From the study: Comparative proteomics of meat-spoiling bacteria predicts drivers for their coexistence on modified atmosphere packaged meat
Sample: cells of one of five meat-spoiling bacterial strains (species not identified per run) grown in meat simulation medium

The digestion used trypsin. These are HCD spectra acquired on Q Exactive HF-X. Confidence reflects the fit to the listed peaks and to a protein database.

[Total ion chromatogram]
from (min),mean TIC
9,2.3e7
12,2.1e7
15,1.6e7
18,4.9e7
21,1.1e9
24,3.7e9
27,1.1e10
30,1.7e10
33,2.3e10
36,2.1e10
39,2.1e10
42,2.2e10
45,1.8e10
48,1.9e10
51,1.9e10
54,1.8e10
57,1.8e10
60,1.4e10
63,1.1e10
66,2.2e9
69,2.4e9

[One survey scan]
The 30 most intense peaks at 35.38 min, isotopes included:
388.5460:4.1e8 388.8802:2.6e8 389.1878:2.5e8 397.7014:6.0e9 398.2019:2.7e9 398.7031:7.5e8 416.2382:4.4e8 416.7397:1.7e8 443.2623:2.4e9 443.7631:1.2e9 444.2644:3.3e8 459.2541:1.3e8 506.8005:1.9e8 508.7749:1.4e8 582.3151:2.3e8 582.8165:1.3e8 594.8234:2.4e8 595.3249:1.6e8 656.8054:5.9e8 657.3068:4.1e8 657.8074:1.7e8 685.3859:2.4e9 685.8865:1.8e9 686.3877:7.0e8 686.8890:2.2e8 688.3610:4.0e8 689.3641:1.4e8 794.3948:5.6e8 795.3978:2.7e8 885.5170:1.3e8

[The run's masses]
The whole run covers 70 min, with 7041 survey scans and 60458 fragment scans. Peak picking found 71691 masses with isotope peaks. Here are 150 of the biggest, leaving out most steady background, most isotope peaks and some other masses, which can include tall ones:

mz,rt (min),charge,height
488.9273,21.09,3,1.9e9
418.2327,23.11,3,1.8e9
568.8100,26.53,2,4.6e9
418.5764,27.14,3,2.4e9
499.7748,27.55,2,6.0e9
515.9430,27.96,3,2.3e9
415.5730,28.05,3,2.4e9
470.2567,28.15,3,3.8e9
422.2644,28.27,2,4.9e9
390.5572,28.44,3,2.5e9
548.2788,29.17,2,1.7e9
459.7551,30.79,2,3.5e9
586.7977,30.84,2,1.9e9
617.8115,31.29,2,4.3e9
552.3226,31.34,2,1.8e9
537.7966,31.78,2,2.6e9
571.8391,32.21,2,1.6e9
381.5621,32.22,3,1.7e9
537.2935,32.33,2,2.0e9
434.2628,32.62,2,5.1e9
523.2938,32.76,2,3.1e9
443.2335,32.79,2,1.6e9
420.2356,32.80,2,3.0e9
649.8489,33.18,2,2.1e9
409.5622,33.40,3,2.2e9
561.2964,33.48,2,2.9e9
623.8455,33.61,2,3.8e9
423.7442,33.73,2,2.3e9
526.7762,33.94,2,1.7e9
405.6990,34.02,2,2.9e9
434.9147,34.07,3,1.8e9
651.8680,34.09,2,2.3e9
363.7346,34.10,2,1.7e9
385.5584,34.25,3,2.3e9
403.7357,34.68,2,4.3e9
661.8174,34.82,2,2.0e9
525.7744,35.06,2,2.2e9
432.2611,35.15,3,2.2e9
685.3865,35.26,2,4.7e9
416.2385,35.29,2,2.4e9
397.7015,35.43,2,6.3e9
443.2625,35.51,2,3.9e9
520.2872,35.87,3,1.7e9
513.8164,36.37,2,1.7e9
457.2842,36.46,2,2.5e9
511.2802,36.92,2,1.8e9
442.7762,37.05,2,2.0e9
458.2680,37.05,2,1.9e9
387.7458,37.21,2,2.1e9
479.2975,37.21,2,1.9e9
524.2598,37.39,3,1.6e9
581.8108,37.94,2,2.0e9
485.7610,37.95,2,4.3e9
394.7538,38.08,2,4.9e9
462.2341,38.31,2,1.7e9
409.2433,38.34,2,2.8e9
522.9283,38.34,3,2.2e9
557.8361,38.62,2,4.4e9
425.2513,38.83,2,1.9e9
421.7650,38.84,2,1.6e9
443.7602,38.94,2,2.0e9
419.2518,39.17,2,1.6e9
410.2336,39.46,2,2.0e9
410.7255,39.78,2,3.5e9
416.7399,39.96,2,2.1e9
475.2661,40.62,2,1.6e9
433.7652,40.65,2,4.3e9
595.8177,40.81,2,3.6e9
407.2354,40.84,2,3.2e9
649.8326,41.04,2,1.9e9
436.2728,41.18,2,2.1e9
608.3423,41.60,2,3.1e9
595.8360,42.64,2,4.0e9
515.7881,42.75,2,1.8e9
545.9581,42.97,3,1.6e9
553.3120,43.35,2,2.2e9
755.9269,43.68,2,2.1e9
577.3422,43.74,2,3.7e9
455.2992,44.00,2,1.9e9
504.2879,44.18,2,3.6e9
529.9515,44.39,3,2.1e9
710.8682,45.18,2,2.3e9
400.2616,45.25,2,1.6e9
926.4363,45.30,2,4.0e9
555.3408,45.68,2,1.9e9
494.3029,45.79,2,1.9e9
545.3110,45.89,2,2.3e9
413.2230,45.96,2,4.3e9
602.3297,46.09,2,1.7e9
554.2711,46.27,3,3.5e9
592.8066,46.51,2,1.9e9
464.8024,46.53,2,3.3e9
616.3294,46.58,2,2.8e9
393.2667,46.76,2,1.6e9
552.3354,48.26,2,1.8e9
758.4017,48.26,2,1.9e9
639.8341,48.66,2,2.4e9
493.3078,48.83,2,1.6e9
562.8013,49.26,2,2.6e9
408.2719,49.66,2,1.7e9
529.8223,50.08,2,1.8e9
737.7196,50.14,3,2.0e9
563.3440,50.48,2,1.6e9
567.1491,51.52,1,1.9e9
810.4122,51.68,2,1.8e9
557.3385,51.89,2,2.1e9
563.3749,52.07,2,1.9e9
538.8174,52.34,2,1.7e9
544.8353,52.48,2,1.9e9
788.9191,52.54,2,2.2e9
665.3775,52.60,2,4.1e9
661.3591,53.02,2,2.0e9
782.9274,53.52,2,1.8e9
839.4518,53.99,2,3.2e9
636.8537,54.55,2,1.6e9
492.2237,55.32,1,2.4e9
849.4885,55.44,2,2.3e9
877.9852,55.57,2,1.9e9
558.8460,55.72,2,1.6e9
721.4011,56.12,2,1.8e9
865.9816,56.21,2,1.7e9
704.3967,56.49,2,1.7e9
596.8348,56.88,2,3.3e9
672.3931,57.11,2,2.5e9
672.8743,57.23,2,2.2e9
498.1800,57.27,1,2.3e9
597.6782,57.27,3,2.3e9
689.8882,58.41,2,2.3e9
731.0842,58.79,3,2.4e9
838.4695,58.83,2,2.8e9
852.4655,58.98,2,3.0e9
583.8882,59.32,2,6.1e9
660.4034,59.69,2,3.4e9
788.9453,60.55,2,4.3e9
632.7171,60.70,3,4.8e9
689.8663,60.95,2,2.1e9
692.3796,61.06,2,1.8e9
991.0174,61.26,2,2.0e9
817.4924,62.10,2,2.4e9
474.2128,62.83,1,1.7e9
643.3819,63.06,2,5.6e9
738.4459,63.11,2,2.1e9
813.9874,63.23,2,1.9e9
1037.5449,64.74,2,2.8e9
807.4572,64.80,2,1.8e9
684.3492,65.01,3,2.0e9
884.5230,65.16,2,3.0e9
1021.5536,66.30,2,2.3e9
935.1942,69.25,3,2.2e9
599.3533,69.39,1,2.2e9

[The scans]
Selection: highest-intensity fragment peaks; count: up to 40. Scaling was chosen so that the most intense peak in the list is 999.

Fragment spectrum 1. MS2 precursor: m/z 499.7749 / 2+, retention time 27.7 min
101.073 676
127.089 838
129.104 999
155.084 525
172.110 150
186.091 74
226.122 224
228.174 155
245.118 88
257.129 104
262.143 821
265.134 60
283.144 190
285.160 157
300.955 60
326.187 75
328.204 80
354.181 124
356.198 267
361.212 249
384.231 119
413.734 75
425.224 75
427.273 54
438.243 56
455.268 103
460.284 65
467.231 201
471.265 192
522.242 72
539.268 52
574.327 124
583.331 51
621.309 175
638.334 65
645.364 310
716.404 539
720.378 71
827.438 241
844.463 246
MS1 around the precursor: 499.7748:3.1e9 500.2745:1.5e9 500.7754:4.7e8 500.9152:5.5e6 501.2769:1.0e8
Top hit: GPQAANVVKD, very high
Source protein: Cold-shock protein (cspC, A0A1D2KNC0)
Marked peaks:
  101.073 imm. Q
  127.089 a2
  155.084 b2
  186.091 internal AN
  226.122 internal PQ
  228.174 internal VK
  245.118 y2-NH3
  257.129 internal AAN
  262.143 y2
  265.134 b3-H2O
  283.144 b3
  285.160 internal ANV
  326.187 a4
  354.181 b4
  356.198 internal AANV
  361.212 y3
  384.231 internal ANVV
  413.734 y8-H2O 2+
  425.224 b5
  460.284 y4
  471.265 y9 2+
  522.242 b6-NH3
  539.268 b6
  574.327 y5
  621.309 b7-NH3
  638.334 b7
  645.364 y6
  716.404 y7
  720.378 b8-NH3
  827.438 y8-NH3
  844.463 y8

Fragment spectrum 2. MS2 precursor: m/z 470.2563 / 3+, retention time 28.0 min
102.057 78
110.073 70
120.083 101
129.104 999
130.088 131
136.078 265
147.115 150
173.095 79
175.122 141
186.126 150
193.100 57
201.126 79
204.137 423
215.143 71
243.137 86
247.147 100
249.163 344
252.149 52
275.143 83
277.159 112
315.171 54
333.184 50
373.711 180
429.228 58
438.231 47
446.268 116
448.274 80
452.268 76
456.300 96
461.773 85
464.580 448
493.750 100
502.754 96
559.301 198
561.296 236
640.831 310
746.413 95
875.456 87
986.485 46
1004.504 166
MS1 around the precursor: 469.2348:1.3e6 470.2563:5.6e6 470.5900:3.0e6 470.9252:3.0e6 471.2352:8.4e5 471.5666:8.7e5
Top hit: KYIEEGKDLEGK, very high
Source protein: Fructose-1,6-bisphosphate aldolase, class II (fba, A0A1D2LKQ5)
Marked peaks:
  102.057 imm. E
  129.104 y1-H2O
  130.088 y1-NH3
  136.078 imm. Y
  147.115 y1
  186.126 y2-H2O
  204.137 y2
  215.143 internal IE-CO
  243.137 internal IE
  249.163 internal YI-CO
  275.143 b2-NH3
  277.159 internal YI
  315.171 y3-H2O
  333.184 y3
  373.711 y7 2+
  429.228 y8-H2O 2+
  438.231 y8 2+
  446.268 y4
  464.580 p-NH3 3+
  493.750 y9-H2O 2+
  502.754 y9 2+
  559.301 y10 2+
  561.296 y5
  640.831 y11 2+
  746.413 y7
  875.456 y8
  986.485 y9-H2O
  1004.504 y9

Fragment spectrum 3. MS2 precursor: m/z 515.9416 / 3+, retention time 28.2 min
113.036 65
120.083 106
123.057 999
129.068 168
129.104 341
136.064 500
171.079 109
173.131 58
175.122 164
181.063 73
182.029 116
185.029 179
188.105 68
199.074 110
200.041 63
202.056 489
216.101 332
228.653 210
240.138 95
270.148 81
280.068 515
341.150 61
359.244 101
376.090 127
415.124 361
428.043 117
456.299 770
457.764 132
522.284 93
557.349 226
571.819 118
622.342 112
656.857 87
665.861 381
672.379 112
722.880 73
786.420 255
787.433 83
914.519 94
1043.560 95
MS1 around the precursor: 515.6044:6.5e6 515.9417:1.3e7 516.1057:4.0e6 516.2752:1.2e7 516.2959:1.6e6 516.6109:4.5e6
Top hit: TNSTVEKNDTPAIR, very high
Source protein: Large ribosomal subunit protein uL30 (rpmD, A0A1D2L5G8)
Marked peaks:
  175.122 y1
  188.105 a2
  199.074 b2-NH3
  216.101 b2
  228.653 y4 2+
  270.148 internal TPA
  359.244 y3
  456.299 y4
  457.764 y8 2+
  522.284 y9 2+
  557.349 y5
  571.819 y10 2+
  622.342 y11 2+
  656.857 y12-H2O 2+
  665.861 y12 2+
  672.379 y6
  722.880 y13 2+
  786.420 y7
  914.519 y8
  1043.560 y9

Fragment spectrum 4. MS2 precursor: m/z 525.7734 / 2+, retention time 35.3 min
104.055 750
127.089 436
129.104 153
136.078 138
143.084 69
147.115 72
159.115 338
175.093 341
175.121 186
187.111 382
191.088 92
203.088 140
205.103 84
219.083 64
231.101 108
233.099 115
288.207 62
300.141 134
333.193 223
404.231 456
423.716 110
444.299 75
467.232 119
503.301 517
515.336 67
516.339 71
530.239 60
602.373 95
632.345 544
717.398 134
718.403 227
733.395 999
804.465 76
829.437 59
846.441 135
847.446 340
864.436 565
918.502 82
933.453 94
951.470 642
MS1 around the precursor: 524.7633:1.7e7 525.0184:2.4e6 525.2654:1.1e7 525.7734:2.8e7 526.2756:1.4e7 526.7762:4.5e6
Top hit: VSMTEVAGTR, very high
Source protein: Pyruvate kinase (pyk, A0A1D2LXA8)
Marked peaks:
  104.055 imm. M
  159.115 a2
  175.121 y1
  187.111 b2
  191.088 internal SM-CO
  205.103 internal MT-CO
  219.083 internal SM
  231.101 internal TE
  233.099 internal MT
  300.141 b3-H2O
  333.193 y3
  404.231 y4
  423.716 y8-H2O 2+
  467.232 y9-H2O 2+
  503.301 y5
  530.239 b5-H2O
  632.345 y6
  733.395 y7
  864.436 y8
  933.453 y9-H2O
  951.470 y9

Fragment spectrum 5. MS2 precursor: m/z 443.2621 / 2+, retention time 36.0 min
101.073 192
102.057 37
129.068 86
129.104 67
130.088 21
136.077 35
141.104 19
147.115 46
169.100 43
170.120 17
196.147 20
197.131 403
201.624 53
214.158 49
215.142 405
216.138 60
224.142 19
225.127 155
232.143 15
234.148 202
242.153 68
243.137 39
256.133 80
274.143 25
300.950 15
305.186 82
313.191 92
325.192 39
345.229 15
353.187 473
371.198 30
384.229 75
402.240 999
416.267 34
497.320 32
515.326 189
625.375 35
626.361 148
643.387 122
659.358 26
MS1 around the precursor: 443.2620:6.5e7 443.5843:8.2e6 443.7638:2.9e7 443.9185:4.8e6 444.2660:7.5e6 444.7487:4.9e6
Top hit: EIQIPASK, very high
Source protein: HU family DNA-binding protein (hbs, A0A1D2JWY2)
Marked peaks:
  101.073 imm. Q
  102.057 a1
  129.104 y1-H2O
  130.088 y1-NH3
  141.104 internal PA-CO
  147.115 y1
  169.100 internal PA
  201.624 y4 2+
  214.158 internal IQ-CO
  215.142 a2
  216.138 y2-H2O
  225.127 b2-H2O
  234.148 y2
  242.153 internal IQ
  243.137 b2
  256.133 internal PAS
  305.186 y3
  313.191 y6-H2O 2+
  353.187 b3-H2O
  371.198 b3
  384.229 y4-H2O
  402.240 y4
  497.320 y5-H2O
  515.326 y5
  625.375 y6-H2O
  626.361 y6-NH3
  643.387 y6

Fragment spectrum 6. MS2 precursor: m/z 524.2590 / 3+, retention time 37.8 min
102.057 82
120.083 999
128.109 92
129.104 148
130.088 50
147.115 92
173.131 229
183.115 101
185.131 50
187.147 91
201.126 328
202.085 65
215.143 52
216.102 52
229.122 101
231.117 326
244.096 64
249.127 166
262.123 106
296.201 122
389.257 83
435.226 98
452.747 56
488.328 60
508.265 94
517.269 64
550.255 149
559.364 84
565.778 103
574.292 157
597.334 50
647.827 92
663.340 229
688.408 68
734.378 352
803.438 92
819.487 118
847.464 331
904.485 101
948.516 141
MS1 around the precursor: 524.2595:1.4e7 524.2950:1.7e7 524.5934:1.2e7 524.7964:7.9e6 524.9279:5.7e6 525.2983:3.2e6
Top hit: EFFNETDEAVNKK, very high
Source protein: Triosephosphate isomerase (tpiA, A0A1D2K0X9)
Marked peaks:
  102.057 a1
  120.083 imm. F
  129.104 y1-H2O
  130.088 y1-NH3
  147.115 y1
  216.102 internal NE-CO
  244.096 internal NE
  249.127 a2
  262.123 internal FN
  389.257 y3
  452.747 y8 2+
  488.328 y4
  508.265 y9-H2O 2+
  517.269 y9 2+
  559.364 y5
  565.778 y10-NH3 2+
  574.292 y10 2+
  647.827 y11 2+
  688.408 y6
  803.438 y7
  904.485 y8
Apparently also in the isolation window: VTLAIDSSNK/2 at m/z 524.30, with b2 201.126, y4 435.226, y5 550.255, y6 663.340, y7 734.378, y8 847.464, y9 948.516

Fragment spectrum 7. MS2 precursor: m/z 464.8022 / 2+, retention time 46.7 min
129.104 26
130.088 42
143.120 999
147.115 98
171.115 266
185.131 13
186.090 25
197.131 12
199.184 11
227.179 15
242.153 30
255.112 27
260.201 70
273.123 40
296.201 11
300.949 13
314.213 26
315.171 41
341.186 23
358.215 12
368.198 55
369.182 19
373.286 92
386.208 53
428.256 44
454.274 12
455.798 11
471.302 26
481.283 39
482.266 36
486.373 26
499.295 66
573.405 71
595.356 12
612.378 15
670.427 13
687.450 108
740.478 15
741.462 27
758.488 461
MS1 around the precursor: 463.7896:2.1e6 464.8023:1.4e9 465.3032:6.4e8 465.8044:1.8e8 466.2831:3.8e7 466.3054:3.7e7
Top hit: GIANSILIK, very high
Source protein: Enolase (eno, A0A1D2K5L8)
Marked peaks:
  129.104 y1-H2O
  130.088 y1-NH3
  143.120 a2
  147.115 y1
  171.115 b2
  185.131 internal IA
  186.090 internal AN
  199.184 internal IL-CO
  227.179 internal IL
  242.153 b3
  255.112 internal ANS-H2O
  260.201 y2
  273.123 internal ANS
  296.201 internal SIL-H2O
  314.213 internal SIL
  315.171 internal NSI
  373.286 y3
  386.208 internal IANS
  428.256 internal NSIL
  455.798 p-H2O 2+
  486.373 y4
  573.405 y5
  670.427 y6-NH3
  687.450 y6
  740.478 y7-H2O
  741.462 y7-NH3
  758.488 y7

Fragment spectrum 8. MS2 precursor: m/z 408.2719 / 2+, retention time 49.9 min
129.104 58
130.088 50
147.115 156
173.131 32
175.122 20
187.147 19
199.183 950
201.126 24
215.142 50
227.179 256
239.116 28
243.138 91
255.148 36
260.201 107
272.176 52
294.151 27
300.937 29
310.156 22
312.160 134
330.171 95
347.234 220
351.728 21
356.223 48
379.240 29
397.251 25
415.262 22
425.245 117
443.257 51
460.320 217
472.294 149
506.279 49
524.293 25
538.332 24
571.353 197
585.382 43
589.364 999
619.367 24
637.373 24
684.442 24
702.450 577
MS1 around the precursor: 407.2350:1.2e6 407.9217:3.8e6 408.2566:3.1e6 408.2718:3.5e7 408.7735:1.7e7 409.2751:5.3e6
Top hit: LLELSIK, very high
Source protein: Large ribosomal subunit protein uL13 (rplM, A0A1D2KUI6)
Marked peaks:
  129.104 y1-H2O
  130.088 y1-NH3
  147.115 y1
  173.131 internal LS-CO
  199.183 a2
  201.126 internal LS
  215.142 internal LE-CO
  227.179 b2
  243.138 internal LE
  260.201 y2
  312.160 internal ELS-H2O
  330.171 internal ELS
  347.234 y3
  351.728 y6 2+
  356.223 b3
  443.257 internal LELS
  460.320 y4
  538.332 b5-H2O
  571.353 y5-H2O
  589.364 y5
  684.442 y6-H2O
  702.450 y6
Apparently also in the isolation window: THALTLLSIPR/3 at m/z 407.92, with y1 175.122, b2 239.116, y2 272.176, b3 310.156, y4 472.294, b5 524.293, y5 585.382, b6 637.373

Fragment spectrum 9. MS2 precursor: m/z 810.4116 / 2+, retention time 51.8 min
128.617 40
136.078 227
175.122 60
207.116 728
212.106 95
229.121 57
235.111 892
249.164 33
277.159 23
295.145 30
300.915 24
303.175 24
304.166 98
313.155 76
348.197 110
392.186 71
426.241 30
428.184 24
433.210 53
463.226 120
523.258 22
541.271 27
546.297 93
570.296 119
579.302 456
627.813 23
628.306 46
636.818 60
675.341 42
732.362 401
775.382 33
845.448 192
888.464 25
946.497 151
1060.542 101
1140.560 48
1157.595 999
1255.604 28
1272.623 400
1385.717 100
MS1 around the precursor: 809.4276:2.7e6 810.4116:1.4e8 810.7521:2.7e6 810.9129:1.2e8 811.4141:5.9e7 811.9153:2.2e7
Top hit: AYIDPNTLGELEER, very high
Source protein: Small ribosomal subunit protein uS5 (rpsE, A0A1D2L5F4)
Marked peaks:
  136.078 imm. Y
  175.122 y1
  207.116 a2
  212.106 internal PN
  229.121 internal ID
  235.111 b2
  249.164 internal YI-CO
  277.159 internal YI
  295.145 internal PNT-H2O
  304.166 y2
  313.155 internal PNT
  348.197 b3
  392.186 internal YID
  426.241 internal PNTL
  428.184 internal DPNT
  433.210 y3
  463.226 b4
  546.297 y4
  570.296 y10-H2O 2+
  579.302 y10 2+
  627.813 y11-H2O 2+
  628.306 y11-NH3 2+
  636.818 y11 2+
  675.341 y5
  732.362 y6
  845.448 y7
  888.464 b8
  946.497 y8
  1060.542 y9
  1140.560 y10-NH3
  1157.595 y10
  1255.604 y11-NH3
  1272.623 y11
  1385.717 y12

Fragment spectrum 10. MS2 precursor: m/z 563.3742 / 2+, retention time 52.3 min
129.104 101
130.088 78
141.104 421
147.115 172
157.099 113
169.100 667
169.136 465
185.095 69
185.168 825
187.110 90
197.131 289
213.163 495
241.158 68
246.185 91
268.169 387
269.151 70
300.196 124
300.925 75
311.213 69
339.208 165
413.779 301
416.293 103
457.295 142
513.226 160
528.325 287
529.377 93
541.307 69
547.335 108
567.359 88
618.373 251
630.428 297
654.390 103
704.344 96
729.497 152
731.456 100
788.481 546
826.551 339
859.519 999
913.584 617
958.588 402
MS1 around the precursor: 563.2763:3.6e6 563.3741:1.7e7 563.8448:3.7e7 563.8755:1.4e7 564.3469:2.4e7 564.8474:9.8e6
Top hit: IVSPVTGVLIK, very high
Source protein: PTS glucose transporter subunit IIA (ypqE, A0A1D2KY84)
Marked peaks:
  129.104 y1-H2O
  130.088 y1-NH3
  147.115 y1
  185.168 a2
  213.163 b2
  300.196 b3
  413.779 y8 2+
  457.295 y9 2+
  529.377 y5
  567.359 internal PVTGVL
  630.428 y6
  654.390 b7
  729.497 y7
  826.551 y8
  913.584 y9

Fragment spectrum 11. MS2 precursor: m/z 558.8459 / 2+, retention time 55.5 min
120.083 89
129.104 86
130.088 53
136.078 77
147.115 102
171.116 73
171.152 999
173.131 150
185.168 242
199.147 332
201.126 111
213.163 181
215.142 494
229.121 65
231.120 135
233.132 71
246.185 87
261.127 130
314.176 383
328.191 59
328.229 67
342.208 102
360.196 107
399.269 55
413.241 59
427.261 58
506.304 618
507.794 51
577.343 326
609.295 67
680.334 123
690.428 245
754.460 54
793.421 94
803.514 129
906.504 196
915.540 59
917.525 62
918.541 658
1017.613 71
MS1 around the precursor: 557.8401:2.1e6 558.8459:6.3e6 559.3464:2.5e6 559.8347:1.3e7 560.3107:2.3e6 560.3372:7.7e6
Top hit: VVDLLAPYVK, very high
Source protein: ATP synthase subunit beta (atpD, A0A2X0QPK8)
Marked peaks:
  129.104 y1-H2O
  130.088 y1-NH3
  136.078 imm. Y
  147.115 y1
  171.152 a2
  199.147 b2
  201.126 internal DL-CO
  229.121 internal DL
  233.132 internal PY-CO
  246.185 y2
  261.127 internal PY
  314.176 b3
  328.191 internal VDL
  342.208 internal DLL
  360.196 internal PYV
  427.261 b4
  506.304 y4
  577.343 y5
  690.428 y6
  803.514 y7
  918.541 y8
  1017.613 y9
Apparently also in the isolation window: IVLLAFGEEK/2 at m/z 559.84, with b2 213.163, y5 609.295, y6 680.334, y7 793.421, y8 906.504

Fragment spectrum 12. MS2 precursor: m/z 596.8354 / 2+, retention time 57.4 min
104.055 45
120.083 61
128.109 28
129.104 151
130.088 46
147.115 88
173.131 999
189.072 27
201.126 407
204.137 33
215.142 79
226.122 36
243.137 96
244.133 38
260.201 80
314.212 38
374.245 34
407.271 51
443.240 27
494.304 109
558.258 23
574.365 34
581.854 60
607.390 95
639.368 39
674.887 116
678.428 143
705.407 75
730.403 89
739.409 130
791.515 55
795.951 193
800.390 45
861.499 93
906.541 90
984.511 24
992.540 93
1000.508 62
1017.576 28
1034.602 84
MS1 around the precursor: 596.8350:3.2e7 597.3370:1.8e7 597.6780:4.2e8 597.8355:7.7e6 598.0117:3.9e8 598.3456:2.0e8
Top hit: SIMGVMSLGIGK, very high
Source protein: Phosphocarrier protein HPr (ptsH, A0A1D2KKG1)
Marked peaks:
  104.055 imm. M
  129.104 y1-H2O
  130.088 y1-NH3
  147.115 y1
  173.131 a2
  189.072 internal MG
  201.126 b2
  204.137 y2
  374.245 y4
  574.365 y6
  705.407 y7
  861.499 y9
  992.540 y10
Apparently also in the isolation window: SLLEADKQDLALSFLK/3 at m/z 597.68, with y2 260.201, b3 314.212, y3 407.271, y4 494.304, y5 607.390, y6 678.428, y7 791.515, y8 906.541, b9 1000.508, y9 1034.602

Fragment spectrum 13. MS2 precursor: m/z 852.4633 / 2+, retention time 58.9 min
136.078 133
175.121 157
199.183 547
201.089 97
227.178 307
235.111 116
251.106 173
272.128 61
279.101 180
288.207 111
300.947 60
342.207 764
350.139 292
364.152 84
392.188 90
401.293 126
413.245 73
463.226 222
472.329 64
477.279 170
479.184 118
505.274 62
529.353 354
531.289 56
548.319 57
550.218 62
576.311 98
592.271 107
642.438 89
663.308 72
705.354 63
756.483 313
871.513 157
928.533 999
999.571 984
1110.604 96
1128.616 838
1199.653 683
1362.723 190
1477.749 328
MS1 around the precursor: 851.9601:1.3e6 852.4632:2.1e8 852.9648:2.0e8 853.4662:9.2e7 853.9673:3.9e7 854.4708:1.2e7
Top hit: LLDYAEAGDNIGALLR, very high
Source protein: Elongation factor Tu (tuf, A0A1D2KGU1)
Marked peaks:
  136.078 imm. Y
  175.121 y1
  199.183 a2
  201.089 internal AE
  227.178 b2
  235.111 internal YA
  251.106 internal DY-CO
  272.128 internal AEA
  279.101 internal DY
  288.207 y2
  342.207 b3
  350.139 internal DYA
  364.152 internal YAE
  392.188 internal LDY
  401.293 y3
  463.226 internal LDYA
  472.329 y4
  477.279 a4
  479.184 internal DYAE
  505.274 b4
  529.353 y5
  548.319 a5
  576.311 b5
  642.438 y6
  705.354 b6
  756.483 y7
  871.513 y8
  928.533 y9
  999.571 y10
  1110.604 y11-H2O
  1128.616 y11
  1199.653 y12
  1362.723 y13
  1477.749 y14

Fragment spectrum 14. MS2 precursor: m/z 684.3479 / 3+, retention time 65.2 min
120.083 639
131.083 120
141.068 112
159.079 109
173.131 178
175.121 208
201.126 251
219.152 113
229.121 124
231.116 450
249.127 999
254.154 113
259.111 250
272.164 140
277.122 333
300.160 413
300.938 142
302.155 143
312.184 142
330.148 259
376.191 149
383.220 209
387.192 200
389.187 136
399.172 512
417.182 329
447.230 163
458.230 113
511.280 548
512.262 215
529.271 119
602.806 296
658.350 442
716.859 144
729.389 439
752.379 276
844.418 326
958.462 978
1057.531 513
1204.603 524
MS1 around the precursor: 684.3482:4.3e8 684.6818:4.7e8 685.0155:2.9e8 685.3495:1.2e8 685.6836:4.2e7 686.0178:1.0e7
Top hit: EFASLADIFVNDAFGAAHR, very high
Source protein: Phosphoglycerate kinase (pgk, A0A1D2KJJ8)
Marked peaks:
  120.083 imm. F
  131.083 internal AS-CO
  141.068 internal AS-H2O
  159.079 internal AS
  173.131 internal SL-CO
  175.121 y1
  201.126 internal SL
  229.121 internal DI
  249.127 a2
  254.154 internal ASL-H2O
  259.111 b2-H2O
  272.164 internal ASL
  277.122 b2
  300.160 internal LAD
  312.184 y2
  330.148 b3-H2O
  376.191 internal DIF
  383.220 y3
  387.192 internal SLAD
  417.182 b4-H2O
  447.230 internal ADIF
  511.280 y5
  529.271 y10 2+
  602.806 y11 2+
  658.350 y6
  716.859 y13 2+
  729.389 y7
  752.379 y14 2+
  844.418 y8
  958.462 y9
  1057.531 y10
  1204.603 y11

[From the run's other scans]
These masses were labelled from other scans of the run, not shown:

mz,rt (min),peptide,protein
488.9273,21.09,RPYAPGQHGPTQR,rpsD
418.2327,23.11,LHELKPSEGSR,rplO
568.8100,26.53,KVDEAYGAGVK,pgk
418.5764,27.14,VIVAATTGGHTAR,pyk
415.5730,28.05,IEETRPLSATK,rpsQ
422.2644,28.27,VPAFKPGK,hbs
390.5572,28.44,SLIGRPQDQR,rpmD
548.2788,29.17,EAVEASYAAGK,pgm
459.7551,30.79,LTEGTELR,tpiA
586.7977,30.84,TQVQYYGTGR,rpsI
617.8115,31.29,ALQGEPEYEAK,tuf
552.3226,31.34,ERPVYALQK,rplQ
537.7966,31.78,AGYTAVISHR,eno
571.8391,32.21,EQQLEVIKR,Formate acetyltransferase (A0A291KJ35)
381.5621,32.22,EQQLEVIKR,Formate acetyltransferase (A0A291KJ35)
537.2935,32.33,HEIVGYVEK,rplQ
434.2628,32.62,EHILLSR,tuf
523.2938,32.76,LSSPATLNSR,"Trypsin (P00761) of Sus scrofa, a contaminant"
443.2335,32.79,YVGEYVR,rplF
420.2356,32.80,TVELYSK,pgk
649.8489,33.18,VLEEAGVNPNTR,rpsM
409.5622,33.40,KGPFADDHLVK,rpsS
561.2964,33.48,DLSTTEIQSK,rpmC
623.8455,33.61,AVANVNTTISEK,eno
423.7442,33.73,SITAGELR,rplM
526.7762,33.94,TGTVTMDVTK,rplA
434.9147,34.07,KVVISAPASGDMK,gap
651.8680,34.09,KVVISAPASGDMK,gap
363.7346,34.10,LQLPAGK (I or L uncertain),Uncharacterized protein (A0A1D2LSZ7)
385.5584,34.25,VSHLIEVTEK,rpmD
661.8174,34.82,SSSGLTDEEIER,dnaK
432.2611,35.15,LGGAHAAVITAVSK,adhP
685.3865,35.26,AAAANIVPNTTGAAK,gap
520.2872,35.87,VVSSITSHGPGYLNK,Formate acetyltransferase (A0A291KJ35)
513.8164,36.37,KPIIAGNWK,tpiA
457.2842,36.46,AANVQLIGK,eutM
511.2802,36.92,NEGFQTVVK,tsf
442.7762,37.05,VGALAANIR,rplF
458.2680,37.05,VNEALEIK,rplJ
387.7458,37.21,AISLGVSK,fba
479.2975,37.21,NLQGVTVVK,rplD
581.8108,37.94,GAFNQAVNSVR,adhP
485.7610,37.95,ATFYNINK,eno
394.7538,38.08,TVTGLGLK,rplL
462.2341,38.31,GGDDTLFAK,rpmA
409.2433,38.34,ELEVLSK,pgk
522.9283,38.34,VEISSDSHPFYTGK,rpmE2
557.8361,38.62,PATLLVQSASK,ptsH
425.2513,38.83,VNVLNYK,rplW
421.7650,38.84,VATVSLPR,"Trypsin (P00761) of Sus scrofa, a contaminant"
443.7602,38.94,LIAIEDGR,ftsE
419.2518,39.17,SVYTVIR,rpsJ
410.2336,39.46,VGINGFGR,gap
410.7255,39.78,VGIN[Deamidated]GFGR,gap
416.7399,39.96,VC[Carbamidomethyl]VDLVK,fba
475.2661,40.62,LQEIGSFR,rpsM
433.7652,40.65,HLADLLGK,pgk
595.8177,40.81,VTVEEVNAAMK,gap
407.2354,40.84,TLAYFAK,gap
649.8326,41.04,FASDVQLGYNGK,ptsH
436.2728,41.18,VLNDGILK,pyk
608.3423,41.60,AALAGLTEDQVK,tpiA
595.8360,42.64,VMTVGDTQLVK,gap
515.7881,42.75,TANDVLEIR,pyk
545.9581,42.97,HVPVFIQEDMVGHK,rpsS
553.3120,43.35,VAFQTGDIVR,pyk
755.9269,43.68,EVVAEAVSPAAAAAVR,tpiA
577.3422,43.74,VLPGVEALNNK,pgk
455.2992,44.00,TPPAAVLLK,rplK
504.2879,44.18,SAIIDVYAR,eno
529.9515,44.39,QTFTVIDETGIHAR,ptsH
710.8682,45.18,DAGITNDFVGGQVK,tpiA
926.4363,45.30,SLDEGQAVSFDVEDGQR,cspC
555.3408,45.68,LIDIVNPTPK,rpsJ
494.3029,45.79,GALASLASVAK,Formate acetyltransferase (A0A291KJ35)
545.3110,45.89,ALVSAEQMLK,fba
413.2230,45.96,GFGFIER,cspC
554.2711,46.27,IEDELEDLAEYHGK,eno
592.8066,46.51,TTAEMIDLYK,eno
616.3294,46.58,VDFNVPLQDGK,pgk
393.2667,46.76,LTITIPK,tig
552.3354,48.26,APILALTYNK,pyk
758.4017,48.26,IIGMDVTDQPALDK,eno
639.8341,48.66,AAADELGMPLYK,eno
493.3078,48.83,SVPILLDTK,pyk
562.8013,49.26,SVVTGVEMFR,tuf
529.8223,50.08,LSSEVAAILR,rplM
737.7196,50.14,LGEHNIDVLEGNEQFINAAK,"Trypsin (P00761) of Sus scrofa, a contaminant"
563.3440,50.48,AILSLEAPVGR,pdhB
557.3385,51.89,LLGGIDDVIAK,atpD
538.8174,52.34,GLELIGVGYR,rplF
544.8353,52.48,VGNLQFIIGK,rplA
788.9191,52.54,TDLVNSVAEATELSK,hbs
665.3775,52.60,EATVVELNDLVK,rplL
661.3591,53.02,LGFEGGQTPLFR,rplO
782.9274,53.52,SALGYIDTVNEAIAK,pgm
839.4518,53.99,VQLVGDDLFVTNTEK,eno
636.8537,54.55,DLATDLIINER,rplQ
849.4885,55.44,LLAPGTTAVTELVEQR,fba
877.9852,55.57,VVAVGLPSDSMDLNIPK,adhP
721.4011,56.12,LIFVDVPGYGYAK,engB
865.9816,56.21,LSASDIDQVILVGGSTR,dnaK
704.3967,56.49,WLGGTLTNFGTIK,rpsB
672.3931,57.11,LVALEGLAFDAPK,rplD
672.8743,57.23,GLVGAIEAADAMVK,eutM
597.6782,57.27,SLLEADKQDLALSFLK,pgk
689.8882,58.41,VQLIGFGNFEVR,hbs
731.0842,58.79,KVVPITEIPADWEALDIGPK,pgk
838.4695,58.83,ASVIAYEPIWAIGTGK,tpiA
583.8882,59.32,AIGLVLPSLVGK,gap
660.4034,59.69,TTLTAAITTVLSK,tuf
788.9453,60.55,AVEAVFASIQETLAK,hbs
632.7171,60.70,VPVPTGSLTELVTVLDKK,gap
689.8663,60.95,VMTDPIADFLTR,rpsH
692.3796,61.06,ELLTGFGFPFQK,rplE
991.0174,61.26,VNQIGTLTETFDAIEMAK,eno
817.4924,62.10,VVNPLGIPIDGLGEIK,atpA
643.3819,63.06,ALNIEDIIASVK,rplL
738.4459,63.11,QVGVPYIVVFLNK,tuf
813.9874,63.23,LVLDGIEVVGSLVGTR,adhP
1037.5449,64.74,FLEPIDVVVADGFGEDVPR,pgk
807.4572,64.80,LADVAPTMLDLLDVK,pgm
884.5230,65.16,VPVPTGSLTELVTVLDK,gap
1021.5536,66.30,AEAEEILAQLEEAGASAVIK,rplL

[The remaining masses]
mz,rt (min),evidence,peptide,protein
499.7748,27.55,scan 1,GPQAANVVKD,cspC
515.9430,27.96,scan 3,TNSTVEKNDTPAIR,rpmD
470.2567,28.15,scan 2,KYIEEGKDLEGK,fba
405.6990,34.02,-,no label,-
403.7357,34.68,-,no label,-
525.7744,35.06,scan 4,VSMTEVAGTR,pyk
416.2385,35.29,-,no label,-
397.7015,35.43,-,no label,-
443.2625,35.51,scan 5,EIQIPASK,hbs
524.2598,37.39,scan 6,EFFNETDEAVNKK,tpiA
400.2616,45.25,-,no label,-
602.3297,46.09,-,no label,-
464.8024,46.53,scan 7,GIANSILIK,eno
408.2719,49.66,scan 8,LLELSIK,rplM
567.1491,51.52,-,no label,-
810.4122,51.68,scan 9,AYIDPNTLGELEER,rpsE
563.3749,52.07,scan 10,IVSPVTGVLIK,ypqE
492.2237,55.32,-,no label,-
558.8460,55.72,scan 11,VVDLLAPYVK,atpD
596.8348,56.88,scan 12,SIMGVMSLGIGK,ptsH
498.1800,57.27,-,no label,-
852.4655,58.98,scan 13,LLDYAEAGDNIGALLR,tuf
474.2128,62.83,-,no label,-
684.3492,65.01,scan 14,EFASLADIFVNDAFGAAHR,pgk
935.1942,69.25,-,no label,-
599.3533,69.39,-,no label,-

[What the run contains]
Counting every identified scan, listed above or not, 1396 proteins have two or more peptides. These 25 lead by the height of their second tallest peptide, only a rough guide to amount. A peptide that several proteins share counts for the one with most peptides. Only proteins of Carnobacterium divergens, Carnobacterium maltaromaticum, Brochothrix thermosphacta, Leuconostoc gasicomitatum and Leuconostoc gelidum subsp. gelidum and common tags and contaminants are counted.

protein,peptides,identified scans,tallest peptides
"Large ribosomal subunit protein bL12 (rplL, A0A1D2L462)",15,86,5.6e9 4.9e9 4.1e9
"Glyceraldehyde-3-phosphate dehydrogenase (gap, A0A1D2K175)",55,298,6.1e9 4.8e9 4.7e9
"Elongation factor Tu (tuf, A0A1D2KGU1)",70,304,5.1e9 4.3e9 3.4e9
"Phosphoglycerate kinase (pgk, A0A1D2KJJ8)",64,296,4.6e9 4.3e9 3.7e9
"HU family DNA-binding protein (hbs, A0A1D2JWY2)",27,113,4.9e9 4.3e9 3.9e9
"Cold-shock protein (cspC, A0A1D2KNC0)",23,103,6.0e9 4.3e9 4.0e9
"Enolase (eno, A0A1D2K5L8)",53,288,4.3e9 3.8e9 3.6e9
"Phosphocarrier protein HPr (ptsH, A0A1D2KKG1)",16,111,4.4e9 3.3e9 2.1e9
"Triosephosphate isomerase (tpiA, A0A1D2K0X9)",29,124,3.5e9 3.1e9 2.8e9
"Fructose-1,6-bisphosphate aldolase, class II (fba, A0A1D2LKQ5)",19,93,3.8e9 2.3e9 2.3e9
"Large ribosomal subunit protein uL30 (rpmD, A0A1D2L5G8)",11,47,2.5e9 2.3e9 2.3e9
"Pyruvate kinase (pyk, A0A1D2LXA8)",49,171,2.4e9 2.2e9 2.2e9
"Small ribosomal subunit protein uS19 (rpsS, A0A1D2LH67)",13,38,2.8e9 2.2e9 1.6e9
"BMC domain-containing protein (eutM, A0A1D2LKC2)",12,36,2.5e9 2.2e9 1.2e9
"Large ribosomal subunit protein uL29 (rpmC, A0A1D2L5H8)",6,21,2.9e9 2.1e9 1.0e9
"Alcohol dehydrogenase (adhP, A0A2X0PXZ1)",42,160,2.2e9 2.0e9 1.9e9
"Trypsin (P00761, Sus scrofa), a common contaminant",14,53,3.1e9 2.0e9 1.6e9
"Large ribosomal subunit protein uL4 (rplD, A0A1D2KCZ3)",15,74,2.5e9 1.9e9 1.4e9
"2,3-bisphosphoglycerate-independent phosphoglycerate mutase (pgm, A0A2X0R8V4)",46,134,1.8e9 1.8e9 1.7e9
"ATP synthase subunit beta (atpD, A0A2X0QPK8)",34,112,2.1e9 1.8e9 1.6e9
"Large ribosomal subunit protein uL13 (rplM, A0A1D2KUI6)",15,41,2.3e9 1.8e9 1.7e9
"Large ribosomal subunit protein uL15 (rplO, A0A1D2LJQ8)",13,36,2.0e9 1.8e9 7.9e8
"Large ribosomal subunit protein bL17 (rplQ, A0A1D2LJE7)",10,24,2.0e9 1.8e9 1.6e9
"Formate acetyltransferase (CNY62_04630, A0A291KJ35)",94,315,1.9e9 1.7e9 1.7e9
"Chaperone protein DnaK (dnaK, A0A1D2KP24)",74,185,2.0e9 1.7e9 1.5e9